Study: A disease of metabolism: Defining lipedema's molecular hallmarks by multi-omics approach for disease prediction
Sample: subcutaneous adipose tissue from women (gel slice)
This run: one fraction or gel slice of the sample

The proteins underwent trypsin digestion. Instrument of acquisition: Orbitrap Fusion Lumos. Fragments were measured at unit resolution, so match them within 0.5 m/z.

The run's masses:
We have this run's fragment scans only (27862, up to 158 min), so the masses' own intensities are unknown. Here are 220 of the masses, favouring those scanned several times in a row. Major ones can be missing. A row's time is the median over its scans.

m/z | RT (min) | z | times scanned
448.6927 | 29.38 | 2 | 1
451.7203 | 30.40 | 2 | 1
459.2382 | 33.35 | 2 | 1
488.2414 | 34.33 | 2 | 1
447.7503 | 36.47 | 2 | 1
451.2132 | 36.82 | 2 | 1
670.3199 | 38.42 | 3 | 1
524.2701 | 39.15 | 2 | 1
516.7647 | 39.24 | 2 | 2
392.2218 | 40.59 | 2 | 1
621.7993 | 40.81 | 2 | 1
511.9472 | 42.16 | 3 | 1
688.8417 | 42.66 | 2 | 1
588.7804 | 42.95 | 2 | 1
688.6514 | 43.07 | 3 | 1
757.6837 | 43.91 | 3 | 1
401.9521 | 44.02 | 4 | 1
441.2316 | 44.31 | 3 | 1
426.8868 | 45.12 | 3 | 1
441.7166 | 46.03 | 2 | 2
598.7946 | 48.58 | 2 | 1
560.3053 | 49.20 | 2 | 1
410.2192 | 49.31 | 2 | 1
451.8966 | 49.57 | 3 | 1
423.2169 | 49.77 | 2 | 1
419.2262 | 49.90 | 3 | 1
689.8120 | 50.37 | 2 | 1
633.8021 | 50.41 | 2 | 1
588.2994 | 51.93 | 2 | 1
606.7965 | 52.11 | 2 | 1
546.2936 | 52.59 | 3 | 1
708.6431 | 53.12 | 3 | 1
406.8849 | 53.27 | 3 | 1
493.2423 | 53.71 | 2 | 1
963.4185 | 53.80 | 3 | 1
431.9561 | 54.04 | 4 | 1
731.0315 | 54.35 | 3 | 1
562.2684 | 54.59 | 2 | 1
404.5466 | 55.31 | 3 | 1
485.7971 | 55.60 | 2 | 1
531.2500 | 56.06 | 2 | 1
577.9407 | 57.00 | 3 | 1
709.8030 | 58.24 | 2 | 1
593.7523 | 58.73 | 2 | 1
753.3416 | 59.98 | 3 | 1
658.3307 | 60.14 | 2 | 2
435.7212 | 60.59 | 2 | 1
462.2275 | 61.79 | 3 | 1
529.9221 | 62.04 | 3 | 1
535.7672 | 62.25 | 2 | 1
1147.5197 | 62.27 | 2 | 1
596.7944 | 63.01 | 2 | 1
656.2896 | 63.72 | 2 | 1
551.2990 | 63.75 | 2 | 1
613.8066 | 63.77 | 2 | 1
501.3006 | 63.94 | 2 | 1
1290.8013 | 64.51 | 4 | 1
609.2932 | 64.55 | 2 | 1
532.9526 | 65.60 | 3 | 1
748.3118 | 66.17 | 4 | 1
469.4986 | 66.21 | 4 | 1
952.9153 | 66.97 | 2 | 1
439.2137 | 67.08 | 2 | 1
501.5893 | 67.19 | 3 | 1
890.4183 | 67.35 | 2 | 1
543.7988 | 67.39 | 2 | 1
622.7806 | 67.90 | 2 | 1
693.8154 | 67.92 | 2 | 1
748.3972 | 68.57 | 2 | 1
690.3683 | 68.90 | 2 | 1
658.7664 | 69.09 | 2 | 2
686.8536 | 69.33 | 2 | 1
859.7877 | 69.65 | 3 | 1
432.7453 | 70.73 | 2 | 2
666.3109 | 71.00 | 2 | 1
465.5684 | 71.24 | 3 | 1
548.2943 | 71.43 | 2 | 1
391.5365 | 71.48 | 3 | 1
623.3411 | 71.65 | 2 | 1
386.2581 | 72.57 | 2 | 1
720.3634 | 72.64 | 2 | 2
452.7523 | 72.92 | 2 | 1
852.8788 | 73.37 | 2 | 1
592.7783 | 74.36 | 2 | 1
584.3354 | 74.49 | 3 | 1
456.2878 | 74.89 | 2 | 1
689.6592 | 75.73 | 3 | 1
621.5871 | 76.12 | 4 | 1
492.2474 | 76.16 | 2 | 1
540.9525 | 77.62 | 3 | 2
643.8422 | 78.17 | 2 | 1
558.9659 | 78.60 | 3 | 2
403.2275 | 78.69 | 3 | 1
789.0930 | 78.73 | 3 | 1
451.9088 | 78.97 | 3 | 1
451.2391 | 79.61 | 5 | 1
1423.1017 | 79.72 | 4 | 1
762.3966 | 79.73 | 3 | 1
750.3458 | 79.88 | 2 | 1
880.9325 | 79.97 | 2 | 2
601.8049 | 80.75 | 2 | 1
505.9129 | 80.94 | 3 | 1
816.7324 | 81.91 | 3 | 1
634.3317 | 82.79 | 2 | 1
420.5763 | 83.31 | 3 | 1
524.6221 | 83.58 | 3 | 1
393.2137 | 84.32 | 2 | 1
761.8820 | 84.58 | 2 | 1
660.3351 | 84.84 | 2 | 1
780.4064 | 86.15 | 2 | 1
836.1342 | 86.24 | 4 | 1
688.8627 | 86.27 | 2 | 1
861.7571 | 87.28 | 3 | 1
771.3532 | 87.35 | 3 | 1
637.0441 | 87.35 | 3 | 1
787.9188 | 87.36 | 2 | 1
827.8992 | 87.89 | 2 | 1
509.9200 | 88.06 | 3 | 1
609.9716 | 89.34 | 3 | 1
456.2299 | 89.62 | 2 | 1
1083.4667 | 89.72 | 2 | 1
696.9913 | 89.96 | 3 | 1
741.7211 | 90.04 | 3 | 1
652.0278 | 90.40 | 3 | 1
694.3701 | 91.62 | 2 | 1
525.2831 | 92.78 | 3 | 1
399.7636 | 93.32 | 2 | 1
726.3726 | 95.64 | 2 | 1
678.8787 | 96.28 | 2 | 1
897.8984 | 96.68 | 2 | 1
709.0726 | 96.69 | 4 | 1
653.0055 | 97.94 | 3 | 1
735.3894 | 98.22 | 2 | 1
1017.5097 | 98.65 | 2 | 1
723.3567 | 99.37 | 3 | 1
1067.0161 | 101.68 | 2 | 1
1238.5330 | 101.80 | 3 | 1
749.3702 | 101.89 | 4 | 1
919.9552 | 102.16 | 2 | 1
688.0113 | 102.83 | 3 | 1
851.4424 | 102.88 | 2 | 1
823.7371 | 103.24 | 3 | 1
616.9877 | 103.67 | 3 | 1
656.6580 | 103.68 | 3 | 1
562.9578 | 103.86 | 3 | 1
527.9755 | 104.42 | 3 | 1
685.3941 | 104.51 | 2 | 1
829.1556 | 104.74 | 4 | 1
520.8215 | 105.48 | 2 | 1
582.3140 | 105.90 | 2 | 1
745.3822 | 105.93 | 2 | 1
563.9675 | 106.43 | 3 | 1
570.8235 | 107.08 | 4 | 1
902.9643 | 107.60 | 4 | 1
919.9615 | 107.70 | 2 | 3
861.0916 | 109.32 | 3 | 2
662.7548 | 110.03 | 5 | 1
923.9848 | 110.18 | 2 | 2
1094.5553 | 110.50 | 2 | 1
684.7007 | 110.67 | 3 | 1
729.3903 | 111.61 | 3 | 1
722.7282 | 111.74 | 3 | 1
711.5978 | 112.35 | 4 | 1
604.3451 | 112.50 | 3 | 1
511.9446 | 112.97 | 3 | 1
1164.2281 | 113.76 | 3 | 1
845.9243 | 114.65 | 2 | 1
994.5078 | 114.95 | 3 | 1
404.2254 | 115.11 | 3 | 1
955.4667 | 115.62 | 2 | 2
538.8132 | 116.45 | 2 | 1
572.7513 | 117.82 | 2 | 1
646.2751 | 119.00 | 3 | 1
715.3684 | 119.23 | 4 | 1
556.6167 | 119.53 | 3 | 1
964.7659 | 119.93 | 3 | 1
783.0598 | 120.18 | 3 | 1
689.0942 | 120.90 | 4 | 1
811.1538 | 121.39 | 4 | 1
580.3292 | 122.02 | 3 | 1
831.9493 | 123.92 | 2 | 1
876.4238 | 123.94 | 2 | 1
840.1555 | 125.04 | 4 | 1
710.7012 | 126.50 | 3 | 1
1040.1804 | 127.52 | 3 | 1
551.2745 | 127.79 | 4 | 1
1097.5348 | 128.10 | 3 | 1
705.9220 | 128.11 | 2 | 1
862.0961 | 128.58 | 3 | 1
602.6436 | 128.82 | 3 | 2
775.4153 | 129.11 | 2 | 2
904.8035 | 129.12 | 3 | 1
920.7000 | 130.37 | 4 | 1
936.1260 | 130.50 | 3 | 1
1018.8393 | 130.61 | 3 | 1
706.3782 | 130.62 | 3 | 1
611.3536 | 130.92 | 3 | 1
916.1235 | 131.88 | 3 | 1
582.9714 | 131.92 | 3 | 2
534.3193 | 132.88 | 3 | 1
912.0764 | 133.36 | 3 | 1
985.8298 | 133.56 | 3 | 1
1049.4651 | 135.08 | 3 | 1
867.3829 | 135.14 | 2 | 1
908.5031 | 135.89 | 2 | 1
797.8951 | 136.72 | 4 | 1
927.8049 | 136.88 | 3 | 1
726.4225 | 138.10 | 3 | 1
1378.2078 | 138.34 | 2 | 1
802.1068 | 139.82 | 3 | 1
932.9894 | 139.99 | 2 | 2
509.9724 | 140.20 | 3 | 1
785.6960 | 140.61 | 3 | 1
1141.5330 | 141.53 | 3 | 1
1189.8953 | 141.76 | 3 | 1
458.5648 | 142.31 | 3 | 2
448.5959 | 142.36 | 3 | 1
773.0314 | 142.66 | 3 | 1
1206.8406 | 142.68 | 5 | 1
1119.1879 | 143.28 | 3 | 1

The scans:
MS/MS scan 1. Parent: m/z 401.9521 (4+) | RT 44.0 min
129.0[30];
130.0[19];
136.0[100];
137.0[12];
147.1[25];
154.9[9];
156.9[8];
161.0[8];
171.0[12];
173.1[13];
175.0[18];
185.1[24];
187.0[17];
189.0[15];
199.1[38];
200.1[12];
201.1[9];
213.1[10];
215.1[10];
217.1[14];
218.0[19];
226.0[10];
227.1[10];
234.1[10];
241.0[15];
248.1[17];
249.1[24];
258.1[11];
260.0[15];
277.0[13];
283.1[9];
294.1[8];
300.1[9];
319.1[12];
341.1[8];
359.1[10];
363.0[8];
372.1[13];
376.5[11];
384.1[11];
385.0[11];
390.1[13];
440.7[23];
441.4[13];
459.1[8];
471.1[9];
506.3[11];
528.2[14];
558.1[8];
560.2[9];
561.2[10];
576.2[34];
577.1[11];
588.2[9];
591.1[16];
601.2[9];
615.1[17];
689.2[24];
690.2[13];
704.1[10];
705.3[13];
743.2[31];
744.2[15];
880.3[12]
Assigned peaks: 147.1 y1, 234.1 y2, 459.1 y5, 615.1 y6, 743.2 y8, 372.1 y8^2, 880.3 y9, 440.7 y9^2, 506.3 y10^2, 277.0 b2, 129.0 y1-H2O, 576.2 b5-H2O, 136.0 immonium Y, 577.1 b5-H2O isotope, 744.2 y8 isotope
Likeliest peptide: YLTSEMHGARPGASK, probability 99%

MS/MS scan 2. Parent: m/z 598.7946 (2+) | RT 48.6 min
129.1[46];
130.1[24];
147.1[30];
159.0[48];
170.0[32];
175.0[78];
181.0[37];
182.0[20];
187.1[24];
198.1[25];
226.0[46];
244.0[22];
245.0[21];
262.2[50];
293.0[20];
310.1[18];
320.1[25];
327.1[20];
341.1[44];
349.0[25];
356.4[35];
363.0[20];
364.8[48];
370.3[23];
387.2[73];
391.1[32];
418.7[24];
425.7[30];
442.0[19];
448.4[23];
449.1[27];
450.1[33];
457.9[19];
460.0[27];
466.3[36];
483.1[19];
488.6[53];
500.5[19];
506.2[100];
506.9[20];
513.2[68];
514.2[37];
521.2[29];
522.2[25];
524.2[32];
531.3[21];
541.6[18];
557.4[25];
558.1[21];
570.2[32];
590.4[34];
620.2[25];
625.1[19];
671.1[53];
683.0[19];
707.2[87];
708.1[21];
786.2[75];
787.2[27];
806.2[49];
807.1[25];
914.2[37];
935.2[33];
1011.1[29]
Assigned peaks: 147.1 y1, 349.0 y3, 450.1 y4, 521.2 y5, 620.2 y6, 707.2 y7, 806.2 y8, 935.2 y9, 541.6 y10^2, 262.2 b2, 391.1 b3, 244.0 b2-H2O, 363.0 a3, 590.4 precursor-NH3^2, 708.1 y7 isotope, 807.1 y8 isotope
Likeliest peptide: NM[Oxidation]EVSVATTTK, probability 99%

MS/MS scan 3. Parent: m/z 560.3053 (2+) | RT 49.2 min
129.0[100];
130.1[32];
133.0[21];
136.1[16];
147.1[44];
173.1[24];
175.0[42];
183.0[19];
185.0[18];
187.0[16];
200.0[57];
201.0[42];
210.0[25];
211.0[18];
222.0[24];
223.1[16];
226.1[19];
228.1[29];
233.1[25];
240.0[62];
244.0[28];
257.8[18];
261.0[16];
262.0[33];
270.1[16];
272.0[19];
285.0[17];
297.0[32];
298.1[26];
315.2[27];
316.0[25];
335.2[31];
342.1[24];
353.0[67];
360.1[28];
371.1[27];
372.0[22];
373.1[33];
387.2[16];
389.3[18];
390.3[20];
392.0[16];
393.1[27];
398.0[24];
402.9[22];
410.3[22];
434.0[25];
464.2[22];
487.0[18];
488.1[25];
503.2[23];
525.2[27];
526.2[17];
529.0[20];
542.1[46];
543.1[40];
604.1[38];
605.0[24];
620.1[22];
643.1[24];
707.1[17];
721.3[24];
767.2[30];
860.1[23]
Assigned peaks: 147.1 y1, 262.0 y2, 503.2 y4, 604.1 y5, 767.2 y6, 240.0 b2, 353.0 b3, 129.0 y1-H2O, 244.0 y2-H2O, 222.0 b2-H2O, 335.2 b3-H2O, 136.1 immonium Y
Likeliest peptide: [Gln->pyro-Glu]-QKLYTLQDK, probability 99%

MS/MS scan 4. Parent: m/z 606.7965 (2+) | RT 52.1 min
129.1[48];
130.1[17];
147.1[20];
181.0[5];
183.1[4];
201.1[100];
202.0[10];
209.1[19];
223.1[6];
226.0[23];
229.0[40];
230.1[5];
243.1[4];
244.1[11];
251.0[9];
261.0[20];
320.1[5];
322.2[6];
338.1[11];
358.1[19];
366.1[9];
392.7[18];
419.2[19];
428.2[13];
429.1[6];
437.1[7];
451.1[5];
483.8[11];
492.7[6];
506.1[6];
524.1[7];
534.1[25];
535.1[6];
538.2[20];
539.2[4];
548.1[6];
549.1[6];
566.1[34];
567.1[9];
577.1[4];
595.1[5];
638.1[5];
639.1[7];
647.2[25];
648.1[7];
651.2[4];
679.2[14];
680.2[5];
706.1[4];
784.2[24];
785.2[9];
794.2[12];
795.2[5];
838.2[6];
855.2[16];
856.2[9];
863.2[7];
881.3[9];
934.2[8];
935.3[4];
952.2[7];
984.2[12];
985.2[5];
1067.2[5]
Assigned peaks: 147.1 y1, 261.0 y2, 419.2 y4, 534.1 y5, 647.2 y6, 784.2 y7, 392.7 y7^2, 855.2 y8, 428.2 y8^2, 984.2 y9, 492.7 y9^2, 229.0 b2, 358.1 b3, 429.1 b4, 566.1 b5, 679.2 b6, 794.2 b7, 881.3 b8, 952.2 b9, 838.2 y8-NH3, 483.8 y9-H2O^2, 548.1 b5-H2O, 863.2 b8-H2O, 934.2 b9-H2O, 201.1 a2, 538.2 a5, 651.2 a6, 535.1 y5 isotope, 567.1 b5 isotope, 648.1 y6 isotope, 680.2 b6 isotope, 785.2 y7 isotope, 795.2 b7 isotope, 856.2 y8 isotope, 985.2 y9 isotope
Likeliest peptide: DLEAHIDSANK, probability 99%

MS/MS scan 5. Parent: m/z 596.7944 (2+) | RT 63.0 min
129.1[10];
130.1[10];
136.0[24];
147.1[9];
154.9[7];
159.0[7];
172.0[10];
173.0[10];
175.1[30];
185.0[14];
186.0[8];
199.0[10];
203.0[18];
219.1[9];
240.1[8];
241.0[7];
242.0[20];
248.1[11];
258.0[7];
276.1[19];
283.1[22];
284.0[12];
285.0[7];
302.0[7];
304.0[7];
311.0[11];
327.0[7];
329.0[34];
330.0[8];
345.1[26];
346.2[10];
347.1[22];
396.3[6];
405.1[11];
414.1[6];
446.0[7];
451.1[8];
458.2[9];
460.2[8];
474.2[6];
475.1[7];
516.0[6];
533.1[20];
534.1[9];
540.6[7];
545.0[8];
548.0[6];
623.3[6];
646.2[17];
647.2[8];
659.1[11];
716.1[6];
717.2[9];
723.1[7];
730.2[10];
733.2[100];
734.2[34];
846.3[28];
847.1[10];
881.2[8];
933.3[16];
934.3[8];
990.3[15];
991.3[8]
Assigned peaks: 175.1 y1, 276.1 y2, 405.1 y3, 533.1 y4, 646.2 y5, 733.2 y6, 846.3 y7, 933.3 y8, 990.3 y9, 203.0 b2, 347.1 b4, 460.2 b5, 258.0 y2-H2O, 516.0 y4-NH3, 716.1 y6-NH3, 185.0 b2-H2O, 242.0 b3-H2O, 329.0 b4-H2O, 534.1 y4 isotope, 647.2 y5 isotope, 734.2 y6 isotope, 847.1 y7 isotope, 934.3 y8 isotope, 991.3 y9 isotope
Likeliest peptide: DSGSISLQETR, probability 99%

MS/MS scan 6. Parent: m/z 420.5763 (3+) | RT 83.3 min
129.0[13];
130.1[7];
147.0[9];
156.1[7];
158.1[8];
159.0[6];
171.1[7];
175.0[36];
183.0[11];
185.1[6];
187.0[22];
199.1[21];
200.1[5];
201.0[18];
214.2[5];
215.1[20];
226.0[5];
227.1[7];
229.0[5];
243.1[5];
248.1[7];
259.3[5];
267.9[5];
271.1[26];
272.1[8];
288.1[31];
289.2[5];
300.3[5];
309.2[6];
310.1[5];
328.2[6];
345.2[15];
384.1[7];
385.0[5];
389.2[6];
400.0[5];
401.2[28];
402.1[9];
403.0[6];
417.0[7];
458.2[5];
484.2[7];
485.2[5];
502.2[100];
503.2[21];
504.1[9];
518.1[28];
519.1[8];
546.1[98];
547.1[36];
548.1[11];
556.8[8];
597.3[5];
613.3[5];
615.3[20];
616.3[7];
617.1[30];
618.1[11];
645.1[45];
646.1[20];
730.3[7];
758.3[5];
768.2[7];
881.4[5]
Assigned peaks: 175.0 y1, 401.2 y3, 201.0 y3^2, 502.2 y4, 615.3 y5, 417.0 b3, 546.1 b4, 645.1 b5, 758.3 b6, 484.2 y4-H2O, 597.3 y5-H2O, 389.2 a3, 518.1 a4, 271.1 y2-NH3 or b2-NH3, 288.1 y2 or b2, 402.1 y3 isotope, 503.2 y4 isotope, 547.1 b4 isotope, 616.3 y5 isotope, 646.1 b5 isotope
Likeliest peptide: MREEVITLIR, probability 99%

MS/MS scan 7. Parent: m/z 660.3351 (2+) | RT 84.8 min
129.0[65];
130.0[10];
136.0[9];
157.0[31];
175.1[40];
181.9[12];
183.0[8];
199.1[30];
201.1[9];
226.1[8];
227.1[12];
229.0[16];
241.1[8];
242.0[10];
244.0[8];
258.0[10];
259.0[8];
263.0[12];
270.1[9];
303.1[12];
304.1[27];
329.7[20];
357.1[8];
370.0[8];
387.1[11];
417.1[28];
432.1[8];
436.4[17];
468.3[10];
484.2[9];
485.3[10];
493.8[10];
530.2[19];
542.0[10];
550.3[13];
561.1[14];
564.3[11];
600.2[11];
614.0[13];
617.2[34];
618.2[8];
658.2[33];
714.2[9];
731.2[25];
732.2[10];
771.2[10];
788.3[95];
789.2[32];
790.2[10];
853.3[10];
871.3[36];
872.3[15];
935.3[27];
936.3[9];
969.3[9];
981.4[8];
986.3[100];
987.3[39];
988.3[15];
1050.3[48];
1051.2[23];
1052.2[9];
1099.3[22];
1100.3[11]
Assigned peaks: 175.1 y1, 304.1 y2, 417.1 y3, 530.2 y4, 617.2 y5, 731.2 y6, 788.3 y7, 935.3 y8, 468.3 y8^2, 1050.3 y9, 157.0 b2, 270.1 b3, 600.2 y5-NH3, 129.0 a2, 242.0 a3, 357.1 a4, 618.2 y5 isotope, 732.2 y6 isotope, 789.2 y7 isotope, 936.3 y8 isotope, 1051.2 y9 isotope
Likeliest peptide: GVIDM[Oxidation]GNSLIER, probability 99%

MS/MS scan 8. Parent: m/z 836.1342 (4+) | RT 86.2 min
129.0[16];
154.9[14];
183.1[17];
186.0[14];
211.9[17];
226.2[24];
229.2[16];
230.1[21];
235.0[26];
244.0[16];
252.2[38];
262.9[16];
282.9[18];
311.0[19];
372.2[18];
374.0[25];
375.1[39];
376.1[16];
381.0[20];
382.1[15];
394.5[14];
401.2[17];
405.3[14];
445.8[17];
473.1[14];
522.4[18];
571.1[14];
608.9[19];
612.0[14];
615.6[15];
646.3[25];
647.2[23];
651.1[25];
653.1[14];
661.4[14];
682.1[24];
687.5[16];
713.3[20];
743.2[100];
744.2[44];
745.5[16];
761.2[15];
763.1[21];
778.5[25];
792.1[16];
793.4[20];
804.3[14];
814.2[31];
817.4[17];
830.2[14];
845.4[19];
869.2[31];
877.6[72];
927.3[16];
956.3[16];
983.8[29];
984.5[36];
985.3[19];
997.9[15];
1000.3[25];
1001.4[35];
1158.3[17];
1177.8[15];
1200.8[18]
Assigned peaks: 375.1 y3, 646.3 y6, 743.2 y7, 372.2 y7^2, 814.2 y8, 1000.3 y10, 745.5 y14^2, 252.2 b2, 381.0 b3, 713.3 b12^2, 877.6 b16^2, 927.3 b17^2, 983.8 b18^2, 244.0 y2-H2O, 473.1 y4-NH3, 235.0 b2-NH3, 744.2 y7 isotope
Likeliest peptide: NHEEEM[Oxidation]NALRGQVGGDVNVEM[Oxidation]DAAPGVDLSR, probability 90%

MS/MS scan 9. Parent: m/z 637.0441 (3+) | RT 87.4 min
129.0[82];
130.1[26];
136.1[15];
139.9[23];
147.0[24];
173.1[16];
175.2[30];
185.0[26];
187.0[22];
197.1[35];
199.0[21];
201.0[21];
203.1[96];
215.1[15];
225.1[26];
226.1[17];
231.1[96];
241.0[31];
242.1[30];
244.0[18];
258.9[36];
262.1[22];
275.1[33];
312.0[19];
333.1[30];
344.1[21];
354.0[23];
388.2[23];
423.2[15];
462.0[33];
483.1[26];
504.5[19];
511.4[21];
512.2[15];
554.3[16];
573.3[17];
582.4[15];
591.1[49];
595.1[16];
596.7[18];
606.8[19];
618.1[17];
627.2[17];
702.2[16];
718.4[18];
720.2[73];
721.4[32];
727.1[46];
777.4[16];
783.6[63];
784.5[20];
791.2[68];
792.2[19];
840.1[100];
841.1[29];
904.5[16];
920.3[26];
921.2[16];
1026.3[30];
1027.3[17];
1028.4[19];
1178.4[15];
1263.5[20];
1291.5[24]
Assigned peaks: 147.0 y1, 275.1 y2, 388.2 y3, 727.1 y13^2, 783.6 y14^2, 840.1 y15^2, 904.5 y16^2, 231.1 b2, 344.1 b3, 627.2 b11^2, 129.0 y1-H2O, 203.1 a2
Likeliest peptide: TELLQRPGIEDVAVLKK, probability 99%

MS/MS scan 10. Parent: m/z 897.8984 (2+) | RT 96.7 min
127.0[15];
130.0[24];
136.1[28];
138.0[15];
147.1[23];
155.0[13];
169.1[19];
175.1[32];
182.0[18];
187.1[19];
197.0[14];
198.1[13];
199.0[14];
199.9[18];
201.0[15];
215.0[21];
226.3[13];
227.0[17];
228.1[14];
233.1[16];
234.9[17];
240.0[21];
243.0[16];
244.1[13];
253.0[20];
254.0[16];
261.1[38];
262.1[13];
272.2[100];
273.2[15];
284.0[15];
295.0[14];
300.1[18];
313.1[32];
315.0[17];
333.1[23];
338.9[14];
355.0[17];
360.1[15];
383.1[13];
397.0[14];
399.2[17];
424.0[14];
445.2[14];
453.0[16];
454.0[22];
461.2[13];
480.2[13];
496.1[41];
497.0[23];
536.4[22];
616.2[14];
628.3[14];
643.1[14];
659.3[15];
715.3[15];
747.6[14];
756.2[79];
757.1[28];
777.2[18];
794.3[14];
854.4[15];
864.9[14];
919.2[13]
Assigned peaks: 147.1 y1, 333.1 y3, 496.1 y4, 756.2 y6, 919.2 y7, 777.2 b7, 313.1 b3-H2O, 175.1 a2, 360.1 a4, 136.1 immonium Y, 757.1 y6 isotope
Likeliest peptide: DSQGELM[Oxidation]VYPYYGEK, probability 98%

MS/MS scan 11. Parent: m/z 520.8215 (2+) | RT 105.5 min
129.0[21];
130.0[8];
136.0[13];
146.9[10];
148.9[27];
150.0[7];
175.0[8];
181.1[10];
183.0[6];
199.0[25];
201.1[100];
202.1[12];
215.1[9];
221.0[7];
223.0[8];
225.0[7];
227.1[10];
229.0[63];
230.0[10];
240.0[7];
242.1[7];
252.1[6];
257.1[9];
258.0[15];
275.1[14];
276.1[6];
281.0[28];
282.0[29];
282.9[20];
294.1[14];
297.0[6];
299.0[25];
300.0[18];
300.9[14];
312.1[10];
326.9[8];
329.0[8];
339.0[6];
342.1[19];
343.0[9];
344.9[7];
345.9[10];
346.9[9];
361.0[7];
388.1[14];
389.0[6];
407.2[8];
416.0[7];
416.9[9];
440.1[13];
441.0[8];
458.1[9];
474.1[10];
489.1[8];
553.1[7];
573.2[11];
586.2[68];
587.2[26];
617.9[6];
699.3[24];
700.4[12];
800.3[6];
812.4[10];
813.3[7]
Assigned peaks: 146.9 y1, 275.1 y2, 388.1 y3, 586.2 y5, 699.3 y6, 812.4 y7, 229.0 b2, 342.1 b3, 129.0 y1-H2O, 257.1 y2-H2O, 258.0 y2-NH3, 201.1 a2, 587.2 y5 isotope, 700.4 y6 isotope
Likeliest peptide: DLILPTIQK, probability 99%

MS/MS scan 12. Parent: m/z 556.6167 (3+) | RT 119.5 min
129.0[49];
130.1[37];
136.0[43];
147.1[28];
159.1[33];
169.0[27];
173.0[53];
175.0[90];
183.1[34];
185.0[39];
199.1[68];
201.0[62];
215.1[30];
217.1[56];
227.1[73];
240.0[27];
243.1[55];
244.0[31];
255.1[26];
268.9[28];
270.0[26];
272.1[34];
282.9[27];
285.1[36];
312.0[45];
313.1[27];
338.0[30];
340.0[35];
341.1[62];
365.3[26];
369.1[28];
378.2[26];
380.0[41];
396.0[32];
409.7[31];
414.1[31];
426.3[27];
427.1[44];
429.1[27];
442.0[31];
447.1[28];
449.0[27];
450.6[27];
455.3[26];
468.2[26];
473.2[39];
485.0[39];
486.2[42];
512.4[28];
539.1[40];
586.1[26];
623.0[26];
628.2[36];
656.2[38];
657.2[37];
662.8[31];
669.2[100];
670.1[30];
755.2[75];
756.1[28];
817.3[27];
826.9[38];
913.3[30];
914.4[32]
Assigned peaks: 175.0 y1, 338.0 y2, 485.0 y3, 669.2 y5, 913.3 y7, 243.1 b2, 380.0 b3, 656.2 b5, 755.2 b6, 378.2 b6^2, 427.1 b7^2, 369.1 b6-H2O^2, 215.1 a2, 136.0 immonium Y, 670.1 y5 isotope, 756.1 b6 isotope
Likeliest peptide: NQHFEVPFIAFYR, probability 99%

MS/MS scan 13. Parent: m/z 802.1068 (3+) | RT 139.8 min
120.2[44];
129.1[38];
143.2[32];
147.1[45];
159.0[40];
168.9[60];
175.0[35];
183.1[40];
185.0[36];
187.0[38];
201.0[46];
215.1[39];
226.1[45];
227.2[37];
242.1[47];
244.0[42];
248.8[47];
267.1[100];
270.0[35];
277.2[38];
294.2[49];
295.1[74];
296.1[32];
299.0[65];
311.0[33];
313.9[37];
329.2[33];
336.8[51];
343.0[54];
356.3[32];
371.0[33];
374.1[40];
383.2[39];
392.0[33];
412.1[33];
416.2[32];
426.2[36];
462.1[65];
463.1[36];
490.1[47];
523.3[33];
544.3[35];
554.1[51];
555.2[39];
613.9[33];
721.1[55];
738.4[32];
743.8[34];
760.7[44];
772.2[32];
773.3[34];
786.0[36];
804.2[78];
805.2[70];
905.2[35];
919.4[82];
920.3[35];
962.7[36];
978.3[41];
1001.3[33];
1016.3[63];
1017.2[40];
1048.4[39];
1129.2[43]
Assigned peaks: 147.1 y1, 294.2 y2, 462.1 y4, 804.2 y7, 919.4 y8, 1016.3 y9, 786.0 y14^2, 1129.2 y20^2, 295.1 b2, 743.8 b13^2, 267.1 a2, 920.3 y8 isotope, 1017.2 y9 isotope
Likeliest peptide: FFLQGIQLNTILPDARDPAFK, probability 99%

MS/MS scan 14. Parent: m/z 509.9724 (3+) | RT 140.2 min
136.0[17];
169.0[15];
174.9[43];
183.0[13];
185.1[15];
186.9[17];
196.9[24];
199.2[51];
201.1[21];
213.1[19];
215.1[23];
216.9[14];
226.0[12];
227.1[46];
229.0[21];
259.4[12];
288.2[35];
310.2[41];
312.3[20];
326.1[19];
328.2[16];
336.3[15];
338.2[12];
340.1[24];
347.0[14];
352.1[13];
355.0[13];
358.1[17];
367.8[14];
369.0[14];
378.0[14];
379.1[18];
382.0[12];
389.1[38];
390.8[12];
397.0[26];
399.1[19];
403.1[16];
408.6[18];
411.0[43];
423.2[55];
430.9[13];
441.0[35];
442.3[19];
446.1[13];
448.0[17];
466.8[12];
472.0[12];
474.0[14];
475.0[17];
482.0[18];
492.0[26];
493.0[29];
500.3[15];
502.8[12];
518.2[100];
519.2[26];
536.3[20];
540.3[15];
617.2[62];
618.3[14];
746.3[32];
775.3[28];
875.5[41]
Assigned peaks: 174.9 y1, 288.2 y2, 389.1 y3, 518.2 y4, 617.2 y5, 746.3 y6, 875.5 y7, 227.1 b2, 340.1 b3, 441.0 b4, 423.2 b4-H2O, 536.3 b5-H2O, 199.2 a2, 519.2 y4 isotope, 618.3 y5 isotope
Likeliest peptide: ILITIVEEVETLR, probability 99%

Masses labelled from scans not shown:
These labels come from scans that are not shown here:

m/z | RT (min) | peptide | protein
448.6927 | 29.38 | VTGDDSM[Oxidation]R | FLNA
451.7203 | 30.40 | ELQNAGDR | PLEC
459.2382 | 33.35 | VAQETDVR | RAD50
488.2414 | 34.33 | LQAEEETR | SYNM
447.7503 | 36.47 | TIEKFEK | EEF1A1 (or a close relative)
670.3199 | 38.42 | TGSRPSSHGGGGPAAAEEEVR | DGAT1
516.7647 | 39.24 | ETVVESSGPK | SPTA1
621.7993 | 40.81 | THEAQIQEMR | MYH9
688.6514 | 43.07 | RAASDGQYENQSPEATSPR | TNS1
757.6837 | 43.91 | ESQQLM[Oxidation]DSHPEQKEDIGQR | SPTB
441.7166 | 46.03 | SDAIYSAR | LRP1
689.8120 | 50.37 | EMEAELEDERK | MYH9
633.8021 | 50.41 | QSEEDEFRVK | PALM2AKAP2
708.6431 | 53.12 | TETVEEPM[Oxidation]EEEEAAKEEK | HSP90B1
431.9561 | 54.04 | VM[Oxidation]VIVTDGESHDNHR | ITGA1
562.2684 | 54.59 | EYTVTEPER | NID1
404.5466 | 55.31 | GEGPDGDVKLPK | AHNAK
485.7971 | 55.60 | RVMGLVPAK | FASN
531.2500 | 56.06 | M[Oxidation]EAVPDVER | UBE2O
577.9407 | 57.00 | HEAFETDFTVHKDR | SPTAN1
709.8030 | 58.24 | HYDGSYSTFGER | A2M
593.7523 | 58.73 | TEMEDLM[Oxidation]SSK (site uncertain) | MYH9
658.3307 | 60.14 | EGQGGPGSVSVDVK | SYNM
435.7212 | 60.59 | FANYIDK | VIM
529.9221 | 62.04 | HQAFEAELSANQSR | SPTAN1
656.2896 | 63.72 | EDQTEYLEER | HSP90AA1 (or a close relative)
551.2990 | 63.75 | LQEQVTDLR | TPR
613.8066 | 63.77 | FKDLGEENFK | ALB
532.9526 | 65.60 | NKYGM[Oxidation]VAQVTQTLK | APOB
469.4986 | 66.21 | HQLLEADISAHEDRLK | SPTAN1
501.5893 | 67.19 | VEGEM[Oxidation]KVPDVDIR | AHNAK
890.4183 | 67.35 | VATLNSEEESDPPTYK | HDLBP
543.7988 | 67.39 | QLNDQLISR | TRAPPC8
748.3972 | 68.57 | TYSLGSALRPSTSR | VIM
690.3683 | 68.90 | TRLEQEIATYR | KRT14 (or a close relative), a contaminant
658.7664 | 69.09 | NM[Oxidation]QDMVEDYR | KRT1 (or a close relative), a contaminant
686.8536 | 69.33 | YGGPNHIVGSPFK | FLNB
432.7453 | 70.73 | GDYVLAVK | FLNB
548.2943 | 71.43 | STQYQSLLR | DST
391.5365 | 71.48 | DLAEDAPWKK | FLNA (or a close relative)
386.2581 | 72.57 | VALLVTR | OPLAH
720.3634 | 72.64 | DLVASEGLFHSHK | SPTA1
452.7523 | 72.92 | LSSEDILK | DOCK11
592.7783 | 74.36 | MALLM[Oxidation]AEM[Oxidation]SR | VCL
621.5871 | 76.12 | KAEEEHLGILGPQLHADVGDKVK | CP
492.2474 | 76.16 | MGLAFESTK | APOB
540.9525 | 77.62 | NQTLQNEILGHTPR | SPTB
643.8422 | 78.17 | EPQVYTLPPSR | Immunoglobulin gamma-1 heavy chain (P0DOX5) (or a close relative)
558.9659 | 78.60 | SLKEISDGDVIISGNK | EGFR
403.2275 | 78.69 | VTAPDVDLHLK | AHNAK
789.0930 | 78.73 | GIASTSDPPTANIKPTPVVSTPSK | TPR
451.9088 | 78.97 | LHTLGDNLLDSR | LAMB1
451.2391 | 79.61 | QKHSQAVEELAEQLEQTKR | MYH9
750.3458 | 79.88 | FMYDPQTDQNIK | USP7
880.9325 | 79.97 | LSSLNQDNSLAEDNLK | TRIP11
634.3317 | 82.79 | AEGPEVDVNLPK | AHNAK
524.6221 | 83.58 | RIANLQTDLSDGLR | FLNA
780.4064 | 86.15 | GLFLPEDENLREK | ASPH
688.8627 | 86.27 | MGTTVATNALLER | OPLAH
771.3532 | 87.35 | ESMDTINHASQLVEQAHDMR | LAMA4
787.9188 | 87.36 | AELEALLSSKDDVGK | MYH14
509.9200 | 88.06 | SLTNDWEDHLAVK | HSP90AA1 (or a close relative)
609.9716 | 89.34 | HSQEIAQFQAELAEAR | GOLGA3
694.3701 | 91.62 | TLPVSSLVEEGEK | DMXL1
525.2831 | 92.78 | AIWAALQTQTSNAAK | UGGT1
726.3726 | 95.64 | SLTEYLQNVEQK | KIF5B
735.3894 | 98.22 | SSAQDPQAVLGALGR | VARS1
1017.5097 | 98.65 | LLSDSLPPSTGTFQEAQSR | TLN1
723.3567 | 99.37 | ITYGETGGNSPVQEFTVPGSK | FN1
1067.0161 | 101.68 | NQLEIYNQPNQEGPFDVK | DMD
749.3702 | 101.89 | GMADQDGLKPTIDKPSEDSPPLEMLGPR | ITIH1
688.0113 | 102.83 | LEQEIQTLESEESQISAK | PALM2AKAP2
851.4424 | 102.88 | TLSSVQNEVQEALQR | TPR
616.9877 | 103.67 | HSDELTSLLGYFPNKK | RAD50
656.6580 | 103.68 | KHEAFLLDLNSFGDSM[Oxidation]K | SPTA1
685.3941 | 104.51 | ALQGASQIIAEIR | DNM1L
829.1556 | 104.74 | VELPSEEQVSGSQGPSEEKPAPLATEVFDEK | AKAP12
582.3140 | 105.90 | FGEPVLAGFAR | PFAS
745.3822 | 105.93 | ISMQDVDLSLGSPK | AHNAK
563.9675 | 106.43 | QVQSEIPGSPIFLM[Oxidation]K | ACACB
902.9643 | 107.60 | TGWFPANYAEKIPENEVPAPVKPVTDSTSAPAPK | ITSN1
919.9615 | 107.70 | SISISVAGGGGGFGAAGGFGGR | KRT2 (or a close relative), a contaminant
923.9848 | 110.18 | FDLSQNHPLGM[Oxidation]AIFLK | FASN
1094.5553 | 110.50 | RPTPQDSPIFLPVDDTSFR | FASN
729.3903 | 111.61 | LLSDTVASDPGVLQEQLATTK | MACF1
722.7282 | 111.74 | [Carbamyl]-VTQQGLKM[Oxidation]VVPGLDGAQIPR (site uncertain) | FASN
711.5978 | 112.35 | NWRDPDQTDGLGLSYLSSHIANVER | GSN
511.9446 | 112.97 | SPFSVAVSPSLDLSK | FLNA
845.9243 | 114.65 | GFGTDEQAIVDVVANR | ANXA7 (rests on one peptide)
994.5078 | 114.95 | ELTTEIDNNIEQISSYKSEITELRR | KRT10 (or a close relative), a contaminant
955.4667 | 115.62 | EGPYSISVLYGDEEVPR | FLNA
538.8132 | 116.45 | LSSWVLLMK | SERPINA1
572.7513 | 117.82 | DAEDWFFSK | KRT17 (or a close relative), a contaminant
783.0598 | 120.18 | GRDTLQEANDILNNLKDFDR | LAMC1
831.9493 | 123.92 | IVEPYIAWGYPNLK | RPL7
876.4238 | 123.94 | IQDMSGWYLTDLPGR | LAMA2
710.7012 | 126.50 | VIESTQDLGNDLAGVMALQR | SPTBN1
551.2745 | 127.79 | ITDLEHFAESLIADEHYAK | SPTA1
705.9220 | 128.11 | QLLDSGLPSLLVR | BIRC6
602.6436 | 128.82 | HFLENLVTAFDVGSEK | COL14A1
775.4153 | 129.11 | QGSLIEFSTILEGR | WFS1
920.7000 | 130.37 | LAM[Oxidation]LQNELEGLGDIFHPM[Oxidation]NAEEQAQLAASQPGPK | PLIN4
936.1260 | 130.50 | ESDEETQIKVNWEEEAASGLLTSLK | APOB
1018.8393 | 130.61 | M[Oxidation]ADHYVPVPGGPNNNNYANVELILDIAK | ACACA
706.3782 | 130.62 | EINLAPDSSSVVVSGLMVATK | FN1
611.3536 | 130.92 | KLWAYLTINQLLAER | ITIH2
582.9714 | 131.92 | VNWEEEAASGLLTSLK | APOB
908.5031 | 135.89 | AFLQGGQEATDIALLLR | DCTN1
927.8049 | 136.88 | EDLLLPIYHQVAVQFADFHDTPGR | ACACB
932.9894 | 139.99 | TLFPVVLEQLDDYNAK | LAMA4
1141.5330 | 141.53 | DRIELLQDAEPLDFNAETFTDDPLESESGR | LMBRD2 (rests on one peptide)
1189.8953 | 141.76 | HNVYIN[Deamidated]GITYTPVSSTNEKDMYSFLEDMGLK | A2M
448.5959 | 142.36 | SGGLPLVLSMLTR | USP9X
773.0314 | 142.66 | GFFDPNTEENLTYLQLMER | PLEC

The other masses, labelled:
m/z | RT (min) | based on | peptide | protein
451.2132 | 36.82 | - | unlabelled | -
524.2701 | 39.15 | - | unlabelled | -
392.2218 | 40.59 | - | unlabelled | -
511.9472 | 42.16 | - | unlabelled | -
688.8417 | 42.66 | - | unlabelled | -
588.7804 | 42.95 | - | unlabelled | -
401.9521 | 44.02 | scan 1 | YLTSEMHGARPGASK | VWF
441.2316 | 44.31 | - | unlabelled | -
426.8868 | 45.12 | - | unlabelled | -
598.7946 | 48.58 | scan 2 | NM[Oxidation]EVSVATTTK | APOB
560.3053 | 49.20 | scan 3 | [Gln->pyro-Glu]-QKLYTLQDK | FASN
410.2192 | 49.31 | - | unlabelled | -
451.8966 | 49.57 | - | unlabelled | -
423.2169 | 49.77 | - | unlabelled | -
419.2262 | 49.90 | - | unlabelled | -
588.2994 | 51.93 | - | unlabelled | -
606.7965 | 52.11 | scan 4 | DLEAHIDSANK | MYH9
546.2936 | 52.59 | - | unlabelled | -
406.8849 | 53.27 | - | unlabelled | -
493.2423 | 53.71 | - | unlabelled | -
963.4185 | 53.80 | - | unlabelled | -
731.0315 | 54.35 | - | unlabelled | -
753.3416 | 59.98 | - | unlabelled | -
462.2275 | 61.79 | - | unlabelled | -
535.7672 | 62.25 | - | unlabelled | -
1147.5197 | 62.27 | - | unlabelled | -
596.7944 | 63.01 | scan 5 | DSGSISLQETR | SLK
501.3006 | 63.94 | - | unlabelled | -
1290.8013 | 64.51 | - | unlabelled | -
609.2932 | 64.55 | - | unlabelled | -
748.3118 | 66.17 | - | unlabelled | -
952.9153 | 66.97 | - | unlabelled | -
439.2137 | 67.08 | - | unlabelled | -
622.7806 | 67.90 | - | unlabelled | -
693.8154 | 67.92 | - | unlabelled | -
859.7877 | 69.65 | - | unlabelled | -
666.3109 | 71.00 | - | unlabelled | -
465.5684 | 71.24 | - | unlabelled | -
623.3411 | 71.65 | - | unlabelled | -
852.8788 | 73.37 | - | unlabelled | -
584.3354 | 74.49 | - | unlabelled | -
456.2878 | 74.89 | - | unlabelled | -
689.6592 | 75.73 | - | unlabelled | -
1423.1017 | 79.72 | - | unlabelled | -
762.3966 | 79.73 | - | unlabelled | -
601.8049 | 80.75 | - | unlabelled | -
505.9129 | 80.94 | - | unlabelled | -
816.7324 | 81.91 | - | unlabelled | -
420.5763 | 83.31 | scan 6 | MREEVITLIR | IQGAP1
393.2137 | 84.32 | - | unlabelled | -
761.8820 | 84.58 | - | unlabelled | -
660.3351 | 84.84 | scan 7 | GVIDM[Oxidation]GNSLIER | SPTAN1
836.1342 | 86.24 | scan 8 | NHEEEM[Oxidation]NALRGQVGGDVNVEM[Oxidation]DAAPGVDLSR | KRT14 (or a close relative), a contaminant
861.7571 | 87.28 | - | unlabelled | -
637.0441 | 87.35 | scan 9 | TELLQRPGIEDVAVLKK | EEA1
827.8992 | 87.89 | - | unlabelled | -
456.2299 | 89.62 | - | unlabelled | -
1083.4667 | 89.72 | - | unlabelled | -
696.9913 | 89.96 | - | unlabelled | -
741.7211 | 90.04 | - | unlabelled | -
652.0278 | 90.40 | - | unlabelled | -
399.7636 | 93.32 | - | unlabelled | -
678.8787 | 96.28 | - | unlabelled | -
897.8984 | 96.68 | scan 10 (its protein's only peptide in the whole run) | DSQGELM[Oxidation]VYPYYGEK | NOTCH2 (rests on one peptide)
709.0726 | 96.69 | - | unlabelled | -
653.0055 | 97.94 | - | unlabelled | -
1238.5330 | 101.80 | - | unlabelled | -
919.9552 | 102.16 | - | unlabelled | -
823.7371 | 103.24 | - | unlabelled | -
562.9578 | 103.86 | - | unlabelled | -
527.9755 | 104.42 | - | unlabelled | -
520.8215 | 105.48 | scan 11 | DLILPTIQK | GCN1
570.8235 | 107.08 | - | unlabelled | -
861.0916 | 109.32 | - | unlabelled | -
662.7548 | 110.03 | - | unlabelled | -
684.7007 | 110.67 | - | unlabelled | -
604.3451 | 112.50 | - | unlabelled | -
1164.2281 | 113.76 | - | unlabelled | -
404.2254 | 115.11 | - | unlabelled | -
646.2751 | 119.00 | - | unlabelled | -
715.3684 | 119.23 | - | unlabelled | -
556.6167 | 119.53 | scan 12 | NQHFEVPFIAFYR | SUPT6H
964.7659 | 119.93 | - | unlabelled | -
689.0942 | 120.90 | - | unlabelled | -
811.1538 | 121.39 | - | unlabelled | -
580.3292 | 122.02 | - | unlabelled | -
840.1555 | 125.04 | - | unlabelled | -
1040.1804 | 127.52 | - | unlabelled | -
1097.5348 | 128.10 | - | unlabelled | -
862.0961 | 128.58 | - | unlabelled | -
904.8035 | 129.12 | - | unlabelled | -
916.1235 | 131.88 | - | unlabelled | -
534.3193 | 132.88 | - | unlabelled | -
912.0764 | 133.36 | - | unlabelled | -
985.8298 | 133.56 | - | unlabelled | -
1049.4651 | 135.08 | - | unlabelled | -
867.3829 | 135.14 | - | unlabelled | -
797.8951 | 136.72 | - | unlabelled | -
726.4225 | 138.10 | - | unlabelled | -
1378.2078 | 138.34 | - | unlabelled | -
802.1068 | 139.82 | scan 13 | FFLQGIQLNTILPDARDPAFK | LAMP1
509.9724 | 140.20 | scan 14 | ILITIVEEVETLR | PLEC
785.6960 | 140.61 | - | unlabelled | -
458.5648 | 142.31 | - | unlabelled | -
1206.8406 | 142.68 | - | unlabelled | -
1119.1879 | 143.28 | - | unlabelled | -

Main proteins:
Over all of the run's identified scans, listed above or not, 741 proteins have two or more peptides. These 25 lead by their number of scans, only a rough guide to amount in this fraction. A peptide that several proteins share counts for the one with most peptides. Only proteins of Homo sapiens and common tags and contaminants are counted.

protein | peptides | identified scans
Neuroblast differentiation-associated protein AHNAK (AHNAK, Q09666) | 330 | 591
Myosin-9 (MYH9, P35579) | 168 | 484
Spectrin beta chain, non-erythrocytic 1 (SPTBN1, Q01082) | 193 | 460
Spectrin beta chain, erythrocytic (SPTB, P11277) | 157 | 456
Fatty acid synthase (FASN, P49327) | 115 | 453
Spectrin alpha chain, erythrocytic 1 (SPTA1, P02549) | 179 | 443
Spectrin alpha chain, non-erythrocytic 1 (SPTAN1, Q13813) | 211 | 437
Apolipoprotein B-100 (APOB, P04114) | 242 | 417
Alpha-2-macroglobulin (A2M, P01023) | 73 | 406
Plectin (PLEC, Q15149) | 260 | 350
Talin-1 (TLN1, Q9Y490) | 130 | 313
Ankyrin-1 (ANK1, P16157) | 95 | 239
Collagen alpha-3(VI) chain (COL6A3, P12111) | 121 | 234
Cytoplasmic dynein 1 heavy chain 1 (DYNC1H1, Q14204) | 176 | 231
Filamin-A (FLNA, P21333) | 114 | 228
Talin-2 (TLN2, Q9Y4G6) | 108 | 228
Clathrin heavy chain 1 (CLTC, Q00610) | 78 | 181
Filamin-B (FLNB, O75369) | 104 | 172
Acetyl-CoA carboxylase 2 (ACACB, O00763) | 96 | 151
Myosin-10 (MYH10, P35580) | 91 | 145
Laminin subunit alpha-4 (LAMA4, Q16363) | 65 | 144
Tensin-1 (TNS1, Q9HBL0) | 77 | 142
Dystrophin (DMD, P11532) | 114 | 139
Complement C3 (C3, P01024) | 83 | 139
Keratin, type II cytoskeletal 1 (KRT1, P04264), a common contaminant | 56 | 137